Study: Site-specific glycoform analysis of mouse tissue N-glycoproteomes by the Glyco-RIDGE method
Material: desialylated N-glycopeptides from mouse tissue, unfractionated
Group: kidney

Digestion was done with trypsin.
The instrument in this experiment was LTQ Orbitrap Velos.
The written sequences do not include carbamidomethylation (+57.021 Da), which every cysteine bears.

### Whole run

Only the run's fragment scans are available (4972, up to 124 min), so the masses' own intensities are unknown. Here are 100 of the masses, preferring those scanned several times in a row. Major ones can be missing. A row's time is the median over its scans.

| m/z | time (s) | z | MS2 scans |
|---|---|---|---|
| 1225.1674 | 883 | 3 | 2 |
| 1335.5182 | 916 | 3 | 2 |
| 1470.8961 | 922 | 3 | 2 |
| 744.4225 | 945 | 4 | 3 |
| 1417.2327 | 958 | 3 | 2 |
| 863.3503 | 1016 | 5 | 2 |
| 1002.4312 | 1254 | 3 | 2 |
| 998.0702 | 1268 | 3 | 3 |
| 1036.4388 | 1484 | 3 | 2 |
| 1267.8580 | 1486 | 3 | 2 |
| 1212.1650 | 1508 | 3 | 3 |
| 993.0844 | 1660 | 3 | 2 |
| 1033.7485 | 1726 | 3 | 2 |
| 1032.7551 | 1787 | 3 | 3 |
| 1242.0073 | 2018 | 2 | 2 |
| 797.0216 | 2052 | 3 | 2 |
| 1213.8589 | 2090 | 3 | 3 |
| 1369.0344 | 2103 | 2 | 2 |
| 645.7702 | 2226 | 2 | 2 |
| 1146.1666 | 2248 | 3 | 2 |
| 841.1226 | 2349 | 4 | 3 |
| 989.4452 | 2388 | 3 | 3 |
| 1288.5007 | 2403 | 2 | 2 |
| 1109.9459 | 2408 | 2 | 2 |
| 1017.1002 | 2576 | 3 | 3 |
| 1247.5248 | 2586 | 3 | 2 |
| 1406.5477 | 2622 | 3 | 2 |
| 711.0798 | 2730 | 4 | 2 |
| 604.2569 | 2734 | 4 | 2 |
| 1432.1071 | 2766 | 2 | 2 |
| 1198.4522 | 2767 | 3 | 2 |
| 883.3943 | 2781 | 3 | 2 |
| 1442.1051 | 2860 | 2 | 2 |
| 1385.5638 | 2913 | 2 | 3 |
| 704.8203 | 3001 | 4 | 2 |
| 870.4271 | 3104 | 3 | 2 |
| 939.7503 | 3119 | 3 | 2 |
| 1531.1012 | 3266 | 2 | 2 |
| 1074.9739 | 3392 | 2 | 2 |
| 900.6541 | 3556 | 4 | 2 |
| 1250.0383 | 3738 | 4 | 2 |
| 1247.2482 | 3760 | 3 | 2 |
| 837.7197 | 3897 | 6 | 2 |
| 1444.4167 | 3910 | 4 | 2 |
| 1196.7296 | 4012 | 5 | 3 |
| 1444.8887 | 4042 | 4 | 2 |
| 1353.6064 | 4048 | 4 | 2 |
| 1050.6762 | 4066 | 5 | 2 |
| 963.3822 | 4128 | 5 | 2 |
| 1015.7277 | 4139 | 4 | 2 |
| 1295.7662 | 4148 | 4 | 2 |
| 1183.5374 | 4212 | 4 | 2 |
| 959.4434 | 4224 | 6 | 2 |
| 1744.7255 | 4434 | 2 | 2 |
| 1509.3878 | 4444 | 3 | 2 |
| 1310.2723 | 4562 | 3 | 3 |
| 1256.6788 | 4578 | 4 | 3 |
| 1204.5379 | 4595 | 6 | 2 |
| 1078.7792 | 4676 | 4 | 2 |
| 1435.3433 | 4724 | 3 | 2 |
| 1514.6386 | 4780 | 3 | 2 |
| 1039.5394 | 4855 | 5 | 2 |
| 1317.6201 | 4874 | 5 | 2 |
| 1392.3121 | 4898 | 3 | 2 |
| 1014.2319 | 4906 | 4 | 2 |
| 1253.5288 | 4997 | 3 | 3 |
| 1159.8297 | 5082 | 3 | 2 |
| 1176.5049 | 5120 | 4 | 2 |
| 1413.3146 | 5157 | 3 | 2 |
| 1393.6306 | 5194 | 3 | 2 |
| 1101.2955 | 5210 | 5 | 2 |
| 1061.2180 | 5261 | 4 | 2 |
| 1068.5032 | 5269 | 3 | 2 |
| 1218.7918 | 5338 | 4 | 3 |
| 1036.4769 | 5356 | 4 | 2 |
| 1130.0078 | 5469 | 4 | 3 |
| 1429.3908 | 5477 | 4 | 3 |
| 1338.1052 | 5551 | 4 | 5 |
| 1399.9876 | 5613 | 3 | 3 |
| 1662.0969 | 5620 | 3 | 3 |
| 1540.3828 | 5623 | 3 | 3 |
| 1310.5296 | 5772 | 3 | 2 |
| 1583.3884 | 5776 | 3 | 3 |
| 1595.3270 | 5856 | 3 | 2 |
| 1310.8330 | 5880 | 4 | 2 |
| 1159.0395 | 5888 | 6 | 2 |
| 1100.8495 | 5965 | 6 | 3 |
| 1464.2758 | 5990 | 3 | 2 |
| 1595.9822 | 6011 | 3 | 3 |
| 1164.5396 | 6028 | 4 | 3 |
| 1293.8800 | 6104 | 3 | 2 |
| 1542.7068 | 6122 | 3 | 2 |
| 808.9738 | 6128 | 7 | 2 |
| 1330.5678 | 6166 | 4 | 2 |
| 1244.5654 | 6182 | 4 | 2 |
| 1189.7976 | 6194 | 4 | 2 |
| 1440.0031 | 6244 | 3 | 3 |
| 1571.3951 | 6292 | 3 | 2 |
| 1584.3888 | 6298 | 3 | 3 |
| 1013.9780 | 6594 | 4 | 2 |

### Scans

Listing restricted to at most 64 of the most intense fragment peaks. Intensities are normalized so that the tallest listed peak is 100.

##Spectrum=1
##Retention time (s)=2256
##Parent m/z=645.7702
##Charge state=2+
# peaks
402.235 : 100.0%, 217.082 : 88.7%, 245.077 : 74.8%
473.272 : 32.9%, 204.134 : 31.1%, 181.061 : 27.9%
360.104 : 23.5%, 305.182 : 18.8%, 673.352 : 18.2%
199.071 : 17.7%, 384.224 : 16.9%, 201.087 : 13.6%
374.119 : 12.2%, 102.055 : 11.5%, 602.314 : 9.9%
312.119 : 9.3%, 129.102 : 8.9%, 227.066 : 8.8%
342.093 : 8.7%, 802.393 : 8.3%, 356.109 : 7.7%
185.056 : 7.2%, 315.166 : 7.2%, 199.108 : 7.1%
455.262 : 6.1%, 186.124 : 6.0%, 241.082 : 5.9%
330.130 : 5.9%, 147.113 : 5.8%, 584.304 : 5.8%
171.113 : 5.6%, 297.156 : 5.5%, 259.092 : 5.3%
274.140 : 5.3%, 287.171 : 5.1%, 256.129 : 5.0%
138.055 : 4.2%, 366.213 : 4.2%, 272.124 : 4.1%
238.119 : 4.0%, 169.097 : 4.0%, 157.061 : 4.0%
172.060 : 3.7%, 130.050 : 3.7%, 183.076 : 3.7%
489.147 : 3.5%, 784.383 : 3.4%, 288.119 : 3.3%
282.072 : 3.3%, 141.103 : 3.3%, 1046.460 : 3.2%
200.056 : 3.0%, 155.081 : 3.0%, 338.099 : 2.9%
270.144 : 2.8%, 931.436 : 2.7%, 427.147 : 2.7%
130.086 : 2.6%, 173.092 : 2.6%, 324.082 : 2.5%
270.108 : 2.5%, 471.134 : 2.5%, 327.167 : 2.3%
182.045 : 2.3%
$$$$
Interpreted peaks: 147.11 (y1) | 204.13 (y2) | 305.18 (y3) | 402.24 (y4) | 473.27 (y5) | 602.31 (y6) | 673.35 (y7) | 802.39 (y8) | 931.44 (y9) | 1046.46 (y10) | 245.08 (b2) | 360.10 (b3) | 489.15 (b4) | 129.10 (y1-H2O) | 130.09 (y1-NH3) | 186.12 (y2-H2O) | 287.17 (y3-H2O) | 384.22 (y4-H2O) | 455.26 (y5-H2O) | 584.30 (y6-H2O) | 784.38 (y8-H2O) | 227.07 (b2-H2O) | 342.09 (b3-H2O) | 471.13 (b4-H2O) | 217.08 (a2) | 141.10 (internal AP-CO) | 169.10 (internal AP) | 171.11 (internal PT-CO) | 173.09 (internal EA-CO) | 183.08 (internal EA-H2O) | 199.11 (internal PT) | 201.09 (internal EA) | 238.12 (internal PTG-H2O) | 241.08 (internal EE-H2O) | 256.13 (internal PTG) | 259.09 (internal EE) | 270.14 (internal APT) | 272.12 (internal AEA) | 312.12 (internal EEA-H2O) | 327.17 (internal APTG) | 330.13 (internal EEA) | 356.11 (internal EDE-H2O) | 374.12 (internal EDE) | 102.06 (E immonium)
Putative IDs:
1) DEDEEAEAPTGK, 0.99
Protein: Prothymosin alpha (Ptma, P26350)

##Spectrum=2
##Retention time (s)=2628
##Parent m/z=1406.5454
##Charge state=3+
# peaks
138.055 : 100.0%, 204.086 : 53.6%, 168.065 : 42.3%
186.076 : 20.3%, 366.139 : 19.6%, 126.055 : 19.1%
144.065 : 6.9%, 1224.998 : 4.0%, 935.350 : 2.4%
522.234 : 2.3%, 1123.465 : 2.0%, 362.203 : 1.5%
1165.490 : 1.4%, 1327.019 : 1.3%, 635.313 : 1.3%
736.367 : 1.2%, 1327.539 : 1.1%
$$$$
Interpreted peaks: 362.20 (y3) | 522.23 (y4) | 635.31 (y5) | 736.37 (y6) | 935.35 (b8) | 1165.49 (y10-NH3) | 138.06 (HexNAc fragment) | 144.07 (HexNAc fragment) | 168.07 (HexNAc-2H2O) | 186.08 (HexNAc-H2O) | 204.09 (HexNAc) | 366.14 (HexHexNAc) | 1123.47 (Y0++) | 1225.00 (Y1++)
Putative IDs:
1) VDCRDSSDEANCTTLCSQK carrying about 1972 Da of N-glycan of unsettled composition, 0.90
Protein: Low-density lipoprotein receptor-related protein 2 (Lrp2, A2ARV4)

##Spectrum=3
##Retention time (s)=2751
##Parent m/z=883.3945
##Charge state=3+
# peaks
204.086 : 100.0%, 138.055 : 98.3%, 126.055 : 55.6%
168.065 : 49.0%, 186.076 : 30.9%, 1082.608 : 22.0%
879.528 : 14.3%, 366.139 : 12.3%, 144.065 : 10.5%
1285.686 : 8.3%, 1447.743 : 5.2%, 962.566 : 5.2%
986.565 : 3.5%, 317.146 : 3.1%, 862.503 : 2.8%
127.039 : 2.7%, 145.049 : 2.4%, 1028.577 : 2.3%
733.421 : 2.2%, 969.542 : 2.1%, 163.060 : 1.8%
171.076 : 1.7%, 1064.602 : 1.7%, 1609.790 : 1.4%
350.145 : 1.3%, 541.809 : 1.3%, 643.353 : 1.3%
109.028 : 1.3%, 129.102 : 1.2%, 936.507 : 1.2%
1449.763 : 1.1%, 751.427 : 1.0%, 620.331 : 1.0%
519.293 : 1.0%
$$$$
Interpreted peaks: 751.43 (y6) | 519.29 (b4) | 620.33 (b5) | 733.42 (b6) | 129.10 (y1-H2O) | 138.06 (HexNAc fragment) | 144.07 (HexNAc fragment) | 168.07 (HexNAc-2H2O) | 186.08 (HexNAc-H2O) | 204.09 (HexNAc) | 366.14 (HexHexNAc) | 541.81 (Y1++) | 643.35 (Y2++) | 879.53 (Y0) | 1082.61 (Y1) | 1285.69 (Y2) | 1447.74 (Y3) | 1609.79 (Y4)
Putative IDs:
1) KLNYTLK carrying about 1769 Da of N-glycan of unsettled composition, 0.90
Protein: Aminopeptidase N (Anpep, P97449)

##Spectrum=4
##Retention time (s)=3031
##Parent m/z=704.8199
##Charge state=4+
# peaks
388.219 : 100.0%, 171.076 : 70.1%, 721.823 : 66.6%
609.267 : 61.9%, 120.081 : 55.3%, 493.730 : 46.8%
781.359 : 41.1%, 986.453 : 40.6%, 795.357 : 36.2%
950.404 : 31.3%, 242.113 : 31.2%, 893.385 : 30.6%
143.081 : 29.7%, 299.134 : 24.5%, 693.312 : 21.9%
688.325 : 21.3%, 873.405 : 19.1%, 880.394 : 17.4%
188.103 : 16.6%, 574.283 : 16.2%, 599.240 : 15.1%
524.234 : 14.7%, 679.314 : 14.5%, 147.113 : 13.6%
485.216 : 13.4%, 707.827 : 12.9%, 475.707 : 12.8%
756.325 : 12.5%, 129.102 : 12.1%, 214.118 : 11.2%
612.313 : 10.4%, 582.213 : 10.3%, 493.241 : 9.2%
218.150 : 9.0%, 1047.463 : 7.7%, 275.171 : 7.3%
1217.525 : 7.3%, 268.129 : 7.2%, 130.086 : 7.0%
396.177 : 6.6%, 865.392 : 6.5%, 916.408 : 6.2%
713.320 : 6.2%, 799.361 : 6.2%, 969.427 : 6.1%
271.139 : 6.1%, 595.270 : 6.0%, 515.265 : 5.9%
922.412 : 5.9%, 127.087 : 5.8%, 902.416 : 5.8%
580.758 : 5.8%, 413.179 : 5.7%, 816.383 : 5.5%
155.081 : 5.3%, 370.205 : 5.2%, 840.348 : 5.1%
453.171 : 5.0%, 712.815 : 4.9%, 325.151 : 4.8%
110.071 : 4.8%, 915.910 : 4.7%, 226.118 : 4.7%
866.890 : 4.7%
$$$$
Interpreted peaks: 147.11 (y1) | 218.15 (y2) | 275.17 (y3) | 388.22 (y4) | 574.28 (y6) | 688.33 (y7) | 816.38 (y8) | 873.41 (y9) | 986.45 (y10) | 493.73 (y10++) | 756.33 (b8) | 893.39 (b9) | 950.40 (b10) | 475.71 (b10++) | 1047.46 (b11) | 524.23 (b11++) | 580.76 (b12++) | 1217.53 (b13) | 609.27 (b13++) | 693.31 (b15++) | 721.82 (b16++) | 795.36 (b17++) | 880.39 (b19++) | 915.91 (b20++) | 129.10 (y1-H2O) | 130.09 (y1-NH3) | 370.21 (y4-H2O) | 799.36 (y8-NH3) | 969.43 (y10-NH3) | 485.22 (y10-NH3++) | 712.82 (b16-H2O++) | 865.39 (a9) | 922.41 (a10) | 127.09 (internal GP-CO) | 143.08 (internal GP(+15.99)-CO) | 155.08 (internal GP) | 171.08 (internal GP(+15.99)) | 226.12 (internal GPA) | 242.11 (internal P(+15.99)GA) | 268.13 (internal GPP(+15.99)) | 299.13 (internal P(+15.99)GQ) | 325.15 (internal GPP(+15.99)G) | 413.18 (internal P(+15.99)GQN) | 493.24 (internal PP(+15.99)GPAG) | 599.24 (internal P(+15.99)GQNGE) | 110.07 (H immonium) | 120.08 (F immonium) | 713.32 (b16-H2O++ isotope) | 916.41 (b20++ isotope)
Putative IDs:
1) GGP(+15.99)GERGEHGPP(+15.99)GPAGFP(+15.99)GAP(+15.99)GQNGEP(+15.99)GAK, 0.65
Protein: Collagen alpha-1(III) chain (Col3a1, P08121), if the peptide is right

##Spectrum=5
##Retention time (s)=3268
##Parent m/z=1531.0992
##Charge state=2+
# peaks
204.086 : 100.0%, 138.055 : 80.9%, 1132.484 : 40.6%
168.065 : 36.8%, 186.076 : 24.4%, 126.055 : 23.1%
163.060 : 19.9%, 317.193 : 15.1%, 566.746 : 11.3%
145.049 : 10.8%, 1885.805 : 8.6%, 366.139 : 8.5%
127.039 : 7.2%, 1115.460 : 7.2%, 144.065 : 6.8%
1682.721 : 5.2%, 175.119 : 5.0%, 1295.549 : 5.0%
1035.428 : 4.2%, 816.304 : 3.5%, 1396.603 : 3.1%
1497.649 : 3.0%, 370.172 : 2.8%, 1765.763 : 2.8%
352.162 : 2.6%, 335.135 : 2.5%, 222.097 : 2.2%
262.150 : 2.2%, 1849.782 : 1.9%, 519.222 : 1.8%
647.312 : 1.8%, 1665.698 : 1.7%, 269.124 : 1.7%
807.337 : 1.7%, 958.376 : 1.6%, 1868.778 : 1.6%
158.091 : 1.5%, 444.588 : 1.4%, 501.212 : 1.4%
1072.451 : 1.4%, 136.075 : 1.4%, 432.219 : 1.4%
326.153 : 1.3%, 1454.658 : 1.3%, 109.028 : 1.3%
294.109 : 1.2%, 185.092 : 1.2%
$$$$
Interpreted peaks: 175.12 (y1) | 317.19 (y3) | 432.22 (y4) | 647.31 (y6) | 807.34 (y7) | 1035.43 (y9) | 1132.48 (y10) | 566.75 (y10++) | 1295.55 (y11) | 1396.60 (y12) | 1497.65 (y13) | 1115.46 (y10-NH3) | 269.12 (b3-H2O) | 370.17 (b4-H2O) | 158.09 (a2) | 138.06 (HexNAc fragment) | 144.07 (HexNAc fragment) | 168.07 (HexNAc-2H2O) | 186.08 (HexNAc-H2O) | 204.09 (HexNAc) | 366.14 (HexHexNAc) | 1682.72 (Y0) | 1885.81 (Y1) | 326.15 (internal PPM) | 136.08 (Y immonium)
Putative IDs:
1) N(+1378.48)ATTYPPMCSQDAAR, 0.90
Protein: Carboxylesterase 1F (Ces1f, Q91WU0)

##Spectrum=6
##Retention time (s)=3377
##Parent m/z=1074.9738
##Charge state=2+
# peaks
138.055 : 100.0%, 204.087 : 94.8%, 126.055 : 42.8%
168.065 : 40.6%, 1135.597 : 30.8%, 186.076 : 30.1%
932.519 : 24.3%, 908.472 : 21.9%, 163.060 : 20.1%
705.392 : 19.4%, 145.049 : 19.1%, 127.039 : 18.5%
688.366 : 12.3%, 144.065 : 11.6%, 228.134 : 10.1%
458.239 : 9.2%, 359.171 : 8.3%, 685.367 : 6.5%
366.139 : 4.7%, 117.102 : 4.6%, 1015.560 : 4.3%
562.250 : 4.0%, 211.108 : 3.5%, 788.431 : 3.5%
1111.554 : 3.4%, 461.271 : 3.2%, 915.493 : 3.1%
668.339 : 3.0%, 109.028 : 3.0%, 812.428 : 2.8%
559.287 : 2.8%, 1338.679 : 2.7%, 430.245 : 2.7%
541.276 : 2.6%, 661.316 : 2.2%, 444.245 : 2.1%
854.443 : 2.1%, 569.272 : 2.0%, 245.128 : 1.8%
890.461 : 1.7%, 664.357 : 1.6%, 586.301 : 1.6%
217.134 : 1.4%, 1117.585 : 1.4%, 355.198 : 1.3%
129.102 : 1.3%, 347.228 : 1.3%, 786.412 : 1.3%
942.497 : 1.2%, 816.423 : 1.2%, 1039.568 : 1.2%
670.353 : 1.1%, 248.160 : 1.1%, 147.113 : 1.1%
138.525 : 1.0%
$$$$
Interpreted peaks: 147.11 (y1) | 248.16 (y2) | 347.23 (y3) | 461.27 (y4) | 705.39 (y6) | 228.13 (b2) | 586.30 (b5) | 685.37 (b6) | 786.41 (b7) | 129.10 (y1-H2O) | 444.25 (y4-NH3) | 688.37 (y6-NH3) | 816.42 (y7-NH3) | 211.11 (b2-NH3) | 569.27 (b5-NH3) | 668.34 (b6-NH3) | 138.06 (HexNAc fragment) | 144.07 (HexNAc fragment) | 168.07 (HexNAc-2H2O) | 186.08 (HexNAc-H2O) | 204.09 (HexNAc) | 366.14 (HexHexNAc) | 932.52 (Y0) | 1135.60 (Y1) | 1338.68 (Y2) | 217.13 (internal PF-CO) | 245.13 (internal PF) | 359.17 (internal PFN) | 458.24 (internal PFNV) | 559.29 (internal PFNVT)
Putative IDs:
1) VQPFN(+1216.42)VTK, 0.90
Protein: Lysosome-associated membrane glycoprotein 2 (Lamp2, P17047)

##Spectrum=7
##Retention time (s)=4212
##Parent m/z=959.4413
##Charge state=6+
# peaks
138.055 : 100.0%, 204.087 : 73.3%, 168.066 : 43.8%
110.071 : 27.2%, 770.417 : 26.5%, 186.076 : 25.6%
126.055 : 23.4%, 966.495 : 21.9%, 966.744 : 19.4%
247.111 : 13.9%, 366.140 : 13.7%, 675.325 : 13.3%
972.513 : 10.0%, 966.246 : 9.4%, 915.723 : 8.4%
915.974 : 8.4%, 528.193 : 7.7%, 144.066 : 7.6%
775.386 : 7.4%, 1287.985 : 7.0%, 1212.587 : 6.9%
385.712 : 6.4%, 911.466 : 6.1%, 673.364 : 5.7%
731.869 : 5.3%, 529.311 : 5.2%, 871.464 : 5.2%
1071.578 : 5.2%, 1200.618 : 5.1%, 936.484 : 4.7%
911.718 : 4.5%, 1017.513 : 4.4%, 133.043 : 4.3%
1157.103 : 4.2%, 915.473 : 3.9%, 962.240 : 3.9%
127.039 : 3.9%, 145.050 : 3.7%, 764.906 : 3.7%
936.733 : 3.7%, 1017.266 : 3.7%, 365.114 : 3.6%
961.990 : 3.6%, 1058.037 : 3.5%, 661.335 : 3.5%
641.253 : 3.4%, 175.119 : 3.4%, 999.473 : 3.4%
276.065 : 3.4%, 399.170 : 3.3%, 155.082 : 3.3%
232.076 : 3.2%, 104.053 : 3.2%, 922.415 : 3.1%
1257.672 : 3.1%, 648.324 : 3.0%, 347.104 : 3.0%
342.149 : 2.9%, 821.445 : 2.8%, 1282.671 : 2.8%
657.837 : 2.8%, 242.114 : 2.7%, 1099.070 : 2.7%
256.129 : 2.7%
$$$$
Interpreted peaks: 175.12 (y1) | 657.84 (y12++) | 764.91 (y14++) | 821.45 (y15++) | 1099.07 (y21++) | 999.47 (b8) | 1212.59 (b10) | 675.33 (b11++) | 731.87 (b12++) | 775.39 (b13++) | 138.06 (HexNAc fragment) | 144.07 (HexNAc fragment) | 168.07 (HexNAc-2H2O) | 186.08 (HexNAc-H2O) | 204.09 (HexNAc) | 366.14 (HexHexNAc) | 528.19 (Hex2HexNAc) | 915.47 (Y0++++) | 966.25 (Y1++++) | 1287.99 (Y1+++) | 110.07 (H immonium) | 915.72 (Y0++++ isotope) | 915.97 (Y0++++ 2nd isotope) | 966.50 (Y1++++ isotope) | 966.74 (Y1++++ 2nd isotope)
Putative IDs:
1) IRDQELEDNVHISPNGSIITIVGTRPSNHGAYR plus an N-glycan near 2093 Da; its composition is open, 0.90
Protein: Basement membrane-specific heparan sulfate proteoglycan core protein (Hspg2, E9PZ16)

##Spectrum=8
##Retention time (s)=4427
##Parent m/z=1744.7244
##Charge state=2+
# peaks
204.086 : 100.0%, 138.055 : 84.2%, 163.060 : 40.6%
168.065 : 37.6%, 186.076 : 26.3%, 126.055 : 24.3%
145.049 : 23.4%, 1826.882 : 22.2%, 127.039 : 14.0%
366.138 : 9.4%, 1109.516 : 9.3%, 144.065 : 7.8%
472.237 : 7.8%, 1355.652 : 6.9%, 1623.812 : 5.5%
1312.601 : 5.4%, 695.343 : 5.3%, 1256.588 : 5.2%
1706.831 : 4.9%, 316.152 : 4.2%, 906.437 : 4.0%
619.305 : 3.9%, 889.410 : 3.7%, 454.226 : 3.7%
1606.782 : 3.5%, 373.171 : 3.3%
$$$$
Interpreted peaks: 695.34 (y6) | 906.44 (y8) | 472.24 (b5) | 889.41 (y8-NH3) | 454.23 (b5-H2O) | 138.06 (HexNAc fragment) | 144.07 (HexNAc fragment) | 168.07 (HexNAc-2H2O) | 186.08 (HexNAc-H2O) | 204.09 (HexNAc) | 366.14 (HexHexNAc) | 1623.81 (Y0) | 1826.88 (Y1) | 316.15 (internal VTD) | 373.17 (internal GVTD)
Putative IDs:
1) VGVTDVFPN(+1864.63)GTQFSR, 0.90
Protein: Meprin A subunit beta (Mep1b, Q61847)

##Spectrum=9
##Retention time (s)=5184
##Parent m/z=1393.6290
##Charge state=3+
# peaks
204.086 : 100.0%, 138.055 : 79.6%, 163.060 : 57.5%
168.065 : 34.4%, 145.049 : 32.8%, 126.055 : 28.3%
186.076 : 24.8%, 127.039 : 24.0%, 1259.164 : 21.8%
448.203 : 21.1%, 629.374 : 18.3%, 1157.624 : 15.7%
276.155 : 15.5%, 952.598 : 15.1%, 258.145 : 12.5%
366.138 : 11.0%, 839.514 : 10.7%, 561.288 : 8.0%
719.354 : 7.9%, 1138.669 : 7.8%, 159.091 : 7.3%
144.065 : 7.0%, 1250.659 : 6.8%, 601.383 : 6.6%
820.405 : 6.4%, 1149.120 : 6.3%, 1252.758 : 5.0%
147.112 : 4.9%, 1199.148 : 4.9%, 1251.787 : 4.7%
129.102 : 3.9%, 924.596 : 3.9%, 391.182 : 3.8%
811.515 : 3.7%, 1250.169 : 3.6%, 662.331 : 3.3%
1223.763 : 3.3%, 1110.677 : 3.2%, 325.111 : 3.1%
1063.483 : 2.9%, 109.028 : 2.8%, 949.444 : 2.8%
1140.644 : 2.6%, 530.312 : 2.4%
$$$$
Interpreted peaks: 147.11 (y1) | 276.16 (y2) | 391.18 (y3) | 448.20 (y4) | 561.29 (y5) | 662.33 (y6) | 719.35 (y7) | 820.41 (y8) | 949.44 (y9) | 1063.48 (y10) | 530.31 (b4) | 629.37 (b5) | 839.51 (b7) | 952.60 (b8) | 1138.67 (b9) | 129.10 (y1-H2O) | 258.15 (y2-H2O) | 601.38 (a5) | 811.52 (a7) | 924.60 (a8) | 1110.68 (a9) | 138.06 (HexNAc fragment) | 144.07 (HexNAc fragment) | 168.07 (HexNAc-2H2O) | 186.08 (HexNAc-H2O) | 204.09 (HexNAc) | 366.14 (HexHexNAc) | 1157.62 (Y0++) | 1259.16 (Y1++) | 159.09 (W immonium)
Putative IDs:
1) RPYIVPILWLN(+1864.63)ETGTIGDEK, 0.90
Protein: Platelet glycoprotein 4 (Cd36, Q08857)

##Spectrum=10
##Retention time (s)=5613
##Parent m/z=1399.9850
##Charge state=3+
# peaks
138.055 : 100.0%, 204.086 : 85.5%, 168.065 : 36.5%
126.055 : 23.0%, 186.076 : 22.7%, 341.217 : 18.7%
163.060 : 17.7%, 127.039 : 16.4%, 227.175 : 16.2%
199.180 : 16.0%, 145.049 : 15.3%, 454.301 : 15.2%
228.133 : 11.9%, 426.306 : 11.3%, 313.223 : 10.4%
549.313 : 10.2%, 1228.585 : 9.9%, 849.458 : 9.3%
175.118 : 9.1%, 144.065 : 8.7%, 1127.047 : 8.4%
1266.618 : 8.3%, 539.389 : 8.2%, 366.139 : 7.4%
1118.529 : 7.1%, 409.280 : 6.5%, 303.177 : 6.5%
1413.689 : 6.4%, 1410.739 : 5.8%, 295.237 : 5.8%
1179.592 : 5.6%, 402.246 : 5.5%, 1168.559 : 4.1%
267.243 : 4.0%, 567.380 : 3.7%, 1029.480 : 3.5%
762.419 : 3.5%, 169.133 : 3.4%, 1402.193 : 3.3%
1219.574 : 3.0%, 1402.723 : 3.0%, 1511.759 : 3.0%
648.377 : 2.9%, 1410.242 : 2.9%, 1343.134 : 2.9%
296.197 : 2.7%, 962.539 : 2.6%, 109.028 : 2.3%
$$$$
Interpreted peaks: 175.12 (y1) | 303.18 (y2) | 402.25 (y3) | 549.31 (y4) | 648.38 (y5) | 762.42 (y6) | 849.46 (y7) | 962.54 (y8) | 1179.59 (y10) | 1266.62 (y11) | 1413.69 (y12) | 1127.05 (y20++) | 227.18 (b2) | 454.30 (b5) | 567.38 (b6) | 1118.53 (y20-NH3++) | 199.18 (a2) | 426.31 (a5) | 539.39 (a6) | 138.06 (HexNAc fragment) | 144.07 (HexNAc fragment) | 168.07 (HexNAc-2H2O) | 186.08 (HexNAc-H2O) | 204.09 (HexNAc) | 366.14 (HexHexNAc) | 1410.24 (Y0++) | 1511.76 (Y1++) | 228.13 (internal VQ) | 341.22 (internal LLGG) | 1410.74 (Y0++ isotope)
Putative IDs:
1) LLLGGLPVSGTFHN(+1378.48)FSGCISNVFVQR, 0.90
Protein: Laminin subunit alpha-5 (Lama5, Q61001)

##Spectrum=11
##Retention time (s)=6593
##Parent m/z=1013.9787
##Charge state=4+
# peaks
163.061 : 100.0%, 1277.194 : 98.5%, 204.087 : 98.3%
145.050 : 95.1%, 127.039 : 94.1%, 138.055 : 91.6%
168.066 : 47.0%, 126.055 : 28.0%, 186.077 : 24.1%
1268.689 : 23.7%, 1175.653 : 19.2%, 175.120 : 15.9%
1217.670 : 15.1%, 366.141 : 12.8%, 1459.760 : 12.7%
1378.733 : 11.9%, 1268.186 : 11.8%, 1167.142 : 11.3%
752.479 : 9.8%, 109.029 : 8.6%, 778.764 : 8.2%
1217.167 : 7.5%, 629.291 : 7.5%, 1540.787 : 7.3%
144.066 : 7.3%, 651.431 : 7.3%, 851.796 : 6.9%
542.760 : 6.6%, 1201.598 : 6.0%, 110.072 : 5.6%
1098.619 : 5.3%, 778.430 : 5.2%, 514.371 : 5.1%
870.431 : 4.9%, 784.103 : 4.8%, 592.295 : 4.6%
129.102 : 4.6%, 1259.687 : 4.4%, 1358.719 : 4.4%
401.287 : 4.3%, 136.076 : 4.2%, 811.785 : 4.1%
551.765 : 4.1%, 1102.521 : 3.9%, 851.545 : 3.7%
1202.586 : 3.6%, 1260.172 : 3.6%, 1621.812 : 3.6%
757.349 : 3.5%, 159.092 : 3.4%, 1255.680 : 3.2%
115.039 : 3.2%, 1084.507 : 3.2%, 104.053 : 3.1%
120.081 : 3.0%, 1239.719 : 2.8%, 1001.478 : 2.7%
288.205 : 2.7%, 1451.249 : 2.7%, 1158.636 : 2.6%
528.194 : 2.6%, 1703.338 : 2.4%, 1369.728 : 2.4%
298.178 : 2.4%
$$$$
Interpreted peaks: 175.12 (y1) | 288.21 (y2) | 401.29 (y3) | 514.37 (y4) | 651.43 (y5) | 752.48 (y6) | 851.55 (y7) | 629.29 (b5) | 757.35 (b6) | 870.43 (b7) | 1001.48 (b8) | 1102.52 (b9) | 551.77 (b9++) | 1201.60 (b10) | 1084.51 (b9-H2O) | 542.76 (b9-H2O++) | 592.30 (b10-H2O++) | 138.06 (HexNAc fragment) | 144.07 (HexNAc fragment) | 168.07 (HexNAc-2H2O) | 186.08 (HexNAc-H2O) | 204.09 (HexNAc) | 366.14 (HexHexNAc) | 528.19 (Hex2HexNAc) | 784.10 (Y0+++) | 851.80 (Y1+++) | 1175.65 (Y0++) | 1277.19 (Y1++) | 1378.73 (Y2++) | 1459.76 (Y3++) | 1540.79 (Y4++) | 1621.81 (Y5++) | 104.05 (M immonium) | 110.07 (H immonium)
Putative IDs:
1) EIDRDQLMTVLAN(+1702.58)VTHLLIR, 0.90
Protein: Laminin subunit alpha-1 (Lama1, P19137)

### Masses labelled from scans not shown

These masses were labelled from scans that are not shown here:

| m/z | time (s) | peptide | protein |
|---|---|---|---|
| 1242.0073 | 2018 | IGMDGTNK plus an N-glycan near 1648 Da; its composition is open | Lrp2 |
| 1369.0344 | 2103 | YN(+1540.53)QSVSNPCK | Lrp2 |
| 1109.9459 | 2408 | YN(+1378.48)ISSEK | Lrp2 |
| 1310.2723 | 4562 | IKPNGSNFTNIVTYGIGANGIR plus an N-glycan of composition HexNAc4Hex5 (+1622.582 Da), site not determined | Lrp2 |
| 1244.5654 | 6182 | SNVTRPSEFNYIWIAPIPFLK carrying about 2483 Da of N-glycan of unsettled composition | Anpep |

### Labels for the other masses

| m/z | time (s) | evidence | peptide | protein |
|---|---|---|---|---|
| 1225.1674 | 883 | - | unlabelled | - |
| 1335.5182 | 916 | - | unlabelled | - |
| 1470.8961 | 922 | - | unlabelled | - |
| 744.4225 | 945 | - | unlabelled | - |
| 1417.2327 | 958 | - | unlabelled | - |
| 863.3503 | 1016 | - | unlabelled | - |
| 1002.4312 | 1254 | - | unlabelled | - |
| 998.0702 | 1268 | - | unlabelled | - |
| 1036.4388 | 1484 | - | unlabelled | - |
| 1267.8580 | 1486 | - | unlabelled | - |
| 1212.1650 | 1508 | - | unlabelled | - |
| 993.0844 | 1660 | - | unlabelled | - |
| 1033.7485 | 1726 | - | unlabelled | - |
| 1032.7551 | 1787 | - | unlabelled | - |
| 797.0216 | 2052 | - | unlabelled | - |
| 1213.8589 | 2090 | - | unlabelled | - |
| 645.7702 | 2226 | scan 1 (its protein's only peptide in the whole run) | DEDEEAEAPTGK | Ptma (rests on one peptide) |
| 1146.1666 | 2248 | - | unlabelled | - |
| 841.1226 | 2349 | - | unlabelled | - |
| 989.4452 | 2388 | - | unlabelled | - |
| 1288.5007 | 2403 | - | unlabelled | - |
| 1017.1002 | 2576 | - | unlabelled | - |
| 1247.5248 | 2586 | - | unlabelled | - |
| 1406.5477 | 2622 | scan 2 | VDCRDSSDEANCTTLCSQK with an N-glycan of about 1972 Da, composition not settled | Lrp2 |
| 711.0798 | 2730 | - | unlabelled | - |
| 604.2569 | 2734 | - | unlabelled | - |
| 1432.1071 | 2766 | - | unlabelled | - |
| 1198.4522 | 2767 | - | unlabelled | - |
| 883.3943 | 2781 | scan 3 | KLNYTLK with an N-glycan of about 1769 Da, composition not settled | Anpep |
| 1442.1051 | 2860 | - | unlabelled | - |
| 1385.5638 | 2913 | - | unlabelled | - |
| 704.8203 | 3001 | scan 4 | GGP(+15.99)GERGEHGPP(+15.99)GPAGFP(+15.99)GAP(+15.99)GQNGEP(+15.99)GAK (uncertain) | Col3a1, if the peptide is right |
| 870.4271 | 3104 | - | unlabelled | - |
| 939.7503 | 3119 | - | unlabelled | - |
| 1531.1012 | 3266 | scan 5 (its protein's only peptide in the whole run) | N(+1378.48)ATTYPPMCSQDAAR | Ces1f (rests on one peptide) |
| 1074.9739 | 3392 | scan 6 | VQPFN(+1216.42)VTK | Lamp2 |
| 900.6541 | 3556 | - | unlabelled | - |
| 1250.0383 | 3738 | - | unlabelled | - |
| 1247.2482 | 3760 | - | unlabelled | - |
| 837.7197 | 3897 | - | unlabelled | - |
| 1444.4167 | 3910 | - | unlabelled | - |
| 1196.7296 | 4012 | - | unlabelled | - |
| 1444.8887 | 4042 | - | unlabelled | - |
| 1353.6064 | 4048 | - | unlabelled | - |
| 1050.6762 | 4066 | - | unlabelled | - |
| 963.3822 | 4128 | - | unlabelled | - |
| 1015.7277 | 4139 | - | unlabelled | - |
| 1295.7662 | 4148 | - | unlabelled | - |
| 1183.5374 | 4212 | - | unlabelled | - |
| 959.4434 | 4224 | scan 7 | IRDQELEDNVHISPNGSIITIVGTRPSNHGAYR carrying about 2093 Da of N-glycan of unsettled composition | Hspg2 |
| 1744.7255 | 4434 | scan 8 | VGVTDVFPN(+1864.63)GTQFSR | Mep1b |
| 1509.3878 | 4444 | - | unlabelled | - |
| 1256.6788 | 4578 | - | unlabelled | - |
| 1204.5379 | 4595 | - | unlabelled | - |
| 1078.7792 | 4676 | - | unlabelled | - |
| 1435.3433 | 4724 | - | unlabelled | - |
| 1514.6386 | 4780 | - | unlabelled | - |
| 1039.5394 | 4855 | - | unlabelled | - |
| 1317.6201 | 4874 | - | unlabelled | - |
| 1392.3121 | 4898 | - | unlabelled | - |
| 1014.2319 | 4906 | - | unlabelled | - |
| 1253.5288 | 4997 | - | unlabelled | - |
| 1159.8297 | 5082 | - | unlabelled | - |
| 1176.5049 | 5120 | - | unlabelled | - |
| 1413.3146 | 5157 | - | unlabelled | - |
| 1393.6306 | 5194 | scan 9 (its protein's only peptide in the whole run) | RPYIVPILWLN(+1864.63)ETGTIGDEK | Cd36 (rests on one peptide) |
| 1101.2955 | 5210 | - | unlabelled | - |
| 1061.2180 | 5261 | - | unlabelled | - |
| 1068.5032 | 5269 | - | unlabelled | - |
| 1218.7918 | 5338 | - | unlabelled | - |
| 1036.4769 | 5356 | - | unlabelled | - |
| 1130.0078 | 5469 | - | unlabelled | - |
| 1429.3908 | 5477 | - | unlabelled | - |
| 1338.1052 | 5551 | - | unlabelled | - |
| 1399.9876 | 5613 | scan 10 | LLLGGLPVSGTFHN(+1378.48)FSGCISNVFVQR | Lama5 |
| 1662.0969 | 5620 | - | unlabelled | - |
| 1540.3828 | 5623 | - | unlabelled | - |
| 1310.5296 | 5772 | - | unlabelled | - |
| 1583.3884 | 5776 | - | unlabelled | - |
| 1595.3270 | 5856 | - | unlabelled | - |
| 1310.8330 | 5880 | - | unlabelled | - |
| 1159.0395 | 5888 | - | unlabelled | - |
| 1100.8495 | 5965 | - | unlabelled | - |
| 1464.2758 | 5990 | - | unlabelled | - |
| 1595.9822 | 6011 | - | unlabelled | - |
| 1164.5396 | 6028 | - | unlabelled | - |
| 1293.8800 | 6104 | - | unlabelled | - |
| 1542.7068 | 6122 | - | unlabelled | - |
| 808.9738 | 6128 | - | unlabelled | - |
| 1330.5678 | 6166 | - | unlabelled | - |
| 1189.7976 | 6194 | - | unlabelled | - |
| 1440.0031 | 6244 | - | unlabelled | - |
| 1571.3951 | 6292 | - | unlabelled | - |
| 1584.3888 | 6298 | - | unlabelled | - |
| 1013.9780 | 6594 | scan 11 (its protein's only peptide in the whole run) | EIDRDQLMTVLAN(+1702.58)VTHLLIR | Lama1 (rests on one peptide) |

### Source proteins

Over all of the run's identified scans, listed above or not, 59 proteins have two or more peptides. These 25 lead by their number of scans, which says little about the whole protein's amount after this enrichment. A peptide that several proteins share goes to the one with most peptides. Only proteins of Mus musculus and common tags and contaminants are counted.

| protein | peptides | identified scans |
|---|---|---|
| Low-density lipoprotein receptor-related protein 2 (Lrp2, A2ARV4) | 60 | 177 |
| Aminopeptidase N (Anpep, P97449) | 5 | 51 |
| Cadherin-16 (Cdh16, O88338) | 6 | 28 |
| Neprilysin (Mme, Q61391) | 2 | 23 |
| Collagen alpha-1(III) chain (Col3a1, P08121) | 8 | 21 |
| Meprin A subunit beta (Mep1b, Q61847) | 10 | 19 |
| Cubilin (Cubn, Q9JLB4) | 9 | 18 |
| Basement membrane-specific heparan sulfate proteoglycan core protein (Hspg2, E9PZ16) | 9 | 17 |
| Laminin subunit gamma-1 (Lamc1, P02468) | 7 | 14 |
| Meprin A subunit alpha (Mep1a, P28825) | 6 | 13 |
| Angiotensin-converting enzyme (Ace, P09470) | 5 | 9 |
| Protease 1 (P15636, Achromobacter lyticus), a common contaminant | 5 | 9 |
| Prenylcysteine oxidase 1 (Pcyox1, Q9CQF9) | 4 | 9 |
| Laminin subunit alpha-5 (Lama5, Q61001) | 2 | 8 |
| Keratin, type I cytoskeletal 9 (KRT9, P35527, Homo sapiens), a common contaminant | 6 | 6 |
| Filamin-A (Flna, Q8BTM8) | 5 | 6 |
| Tubulointerstitial nephritis antigen-like (Tinagl1, Q99JR5) | 4 | 6 |
| Hypoxia up-regulated protein 1 (Hyou1, Q9JKR6) | 4 | 6 |
| Glutamyl aminopeptidase (Enpep, P16406) | 4 | 6 |
| Collagen alpha-2(I) chain (Col1a2, Q01149) | 4 | 6 |
| Ferritin heavy chain (Fth1, P09528) | 3 | 6 |
| Lysosome-associated membrane glycoprotein 2 (Lamp2, P17047) | 2 | 6 |
| Laminin subunit beta-1 (Lamb1, P02469) | 5 | 5 |
| Keratin, type II cytoskeletal 1 (KRT1, P04264, Homo sapiens), a common contaminant | 5 | 5 |
| Collagen alpha-1(VI) chain (Col6a1, Q04857) | 3 | 5 |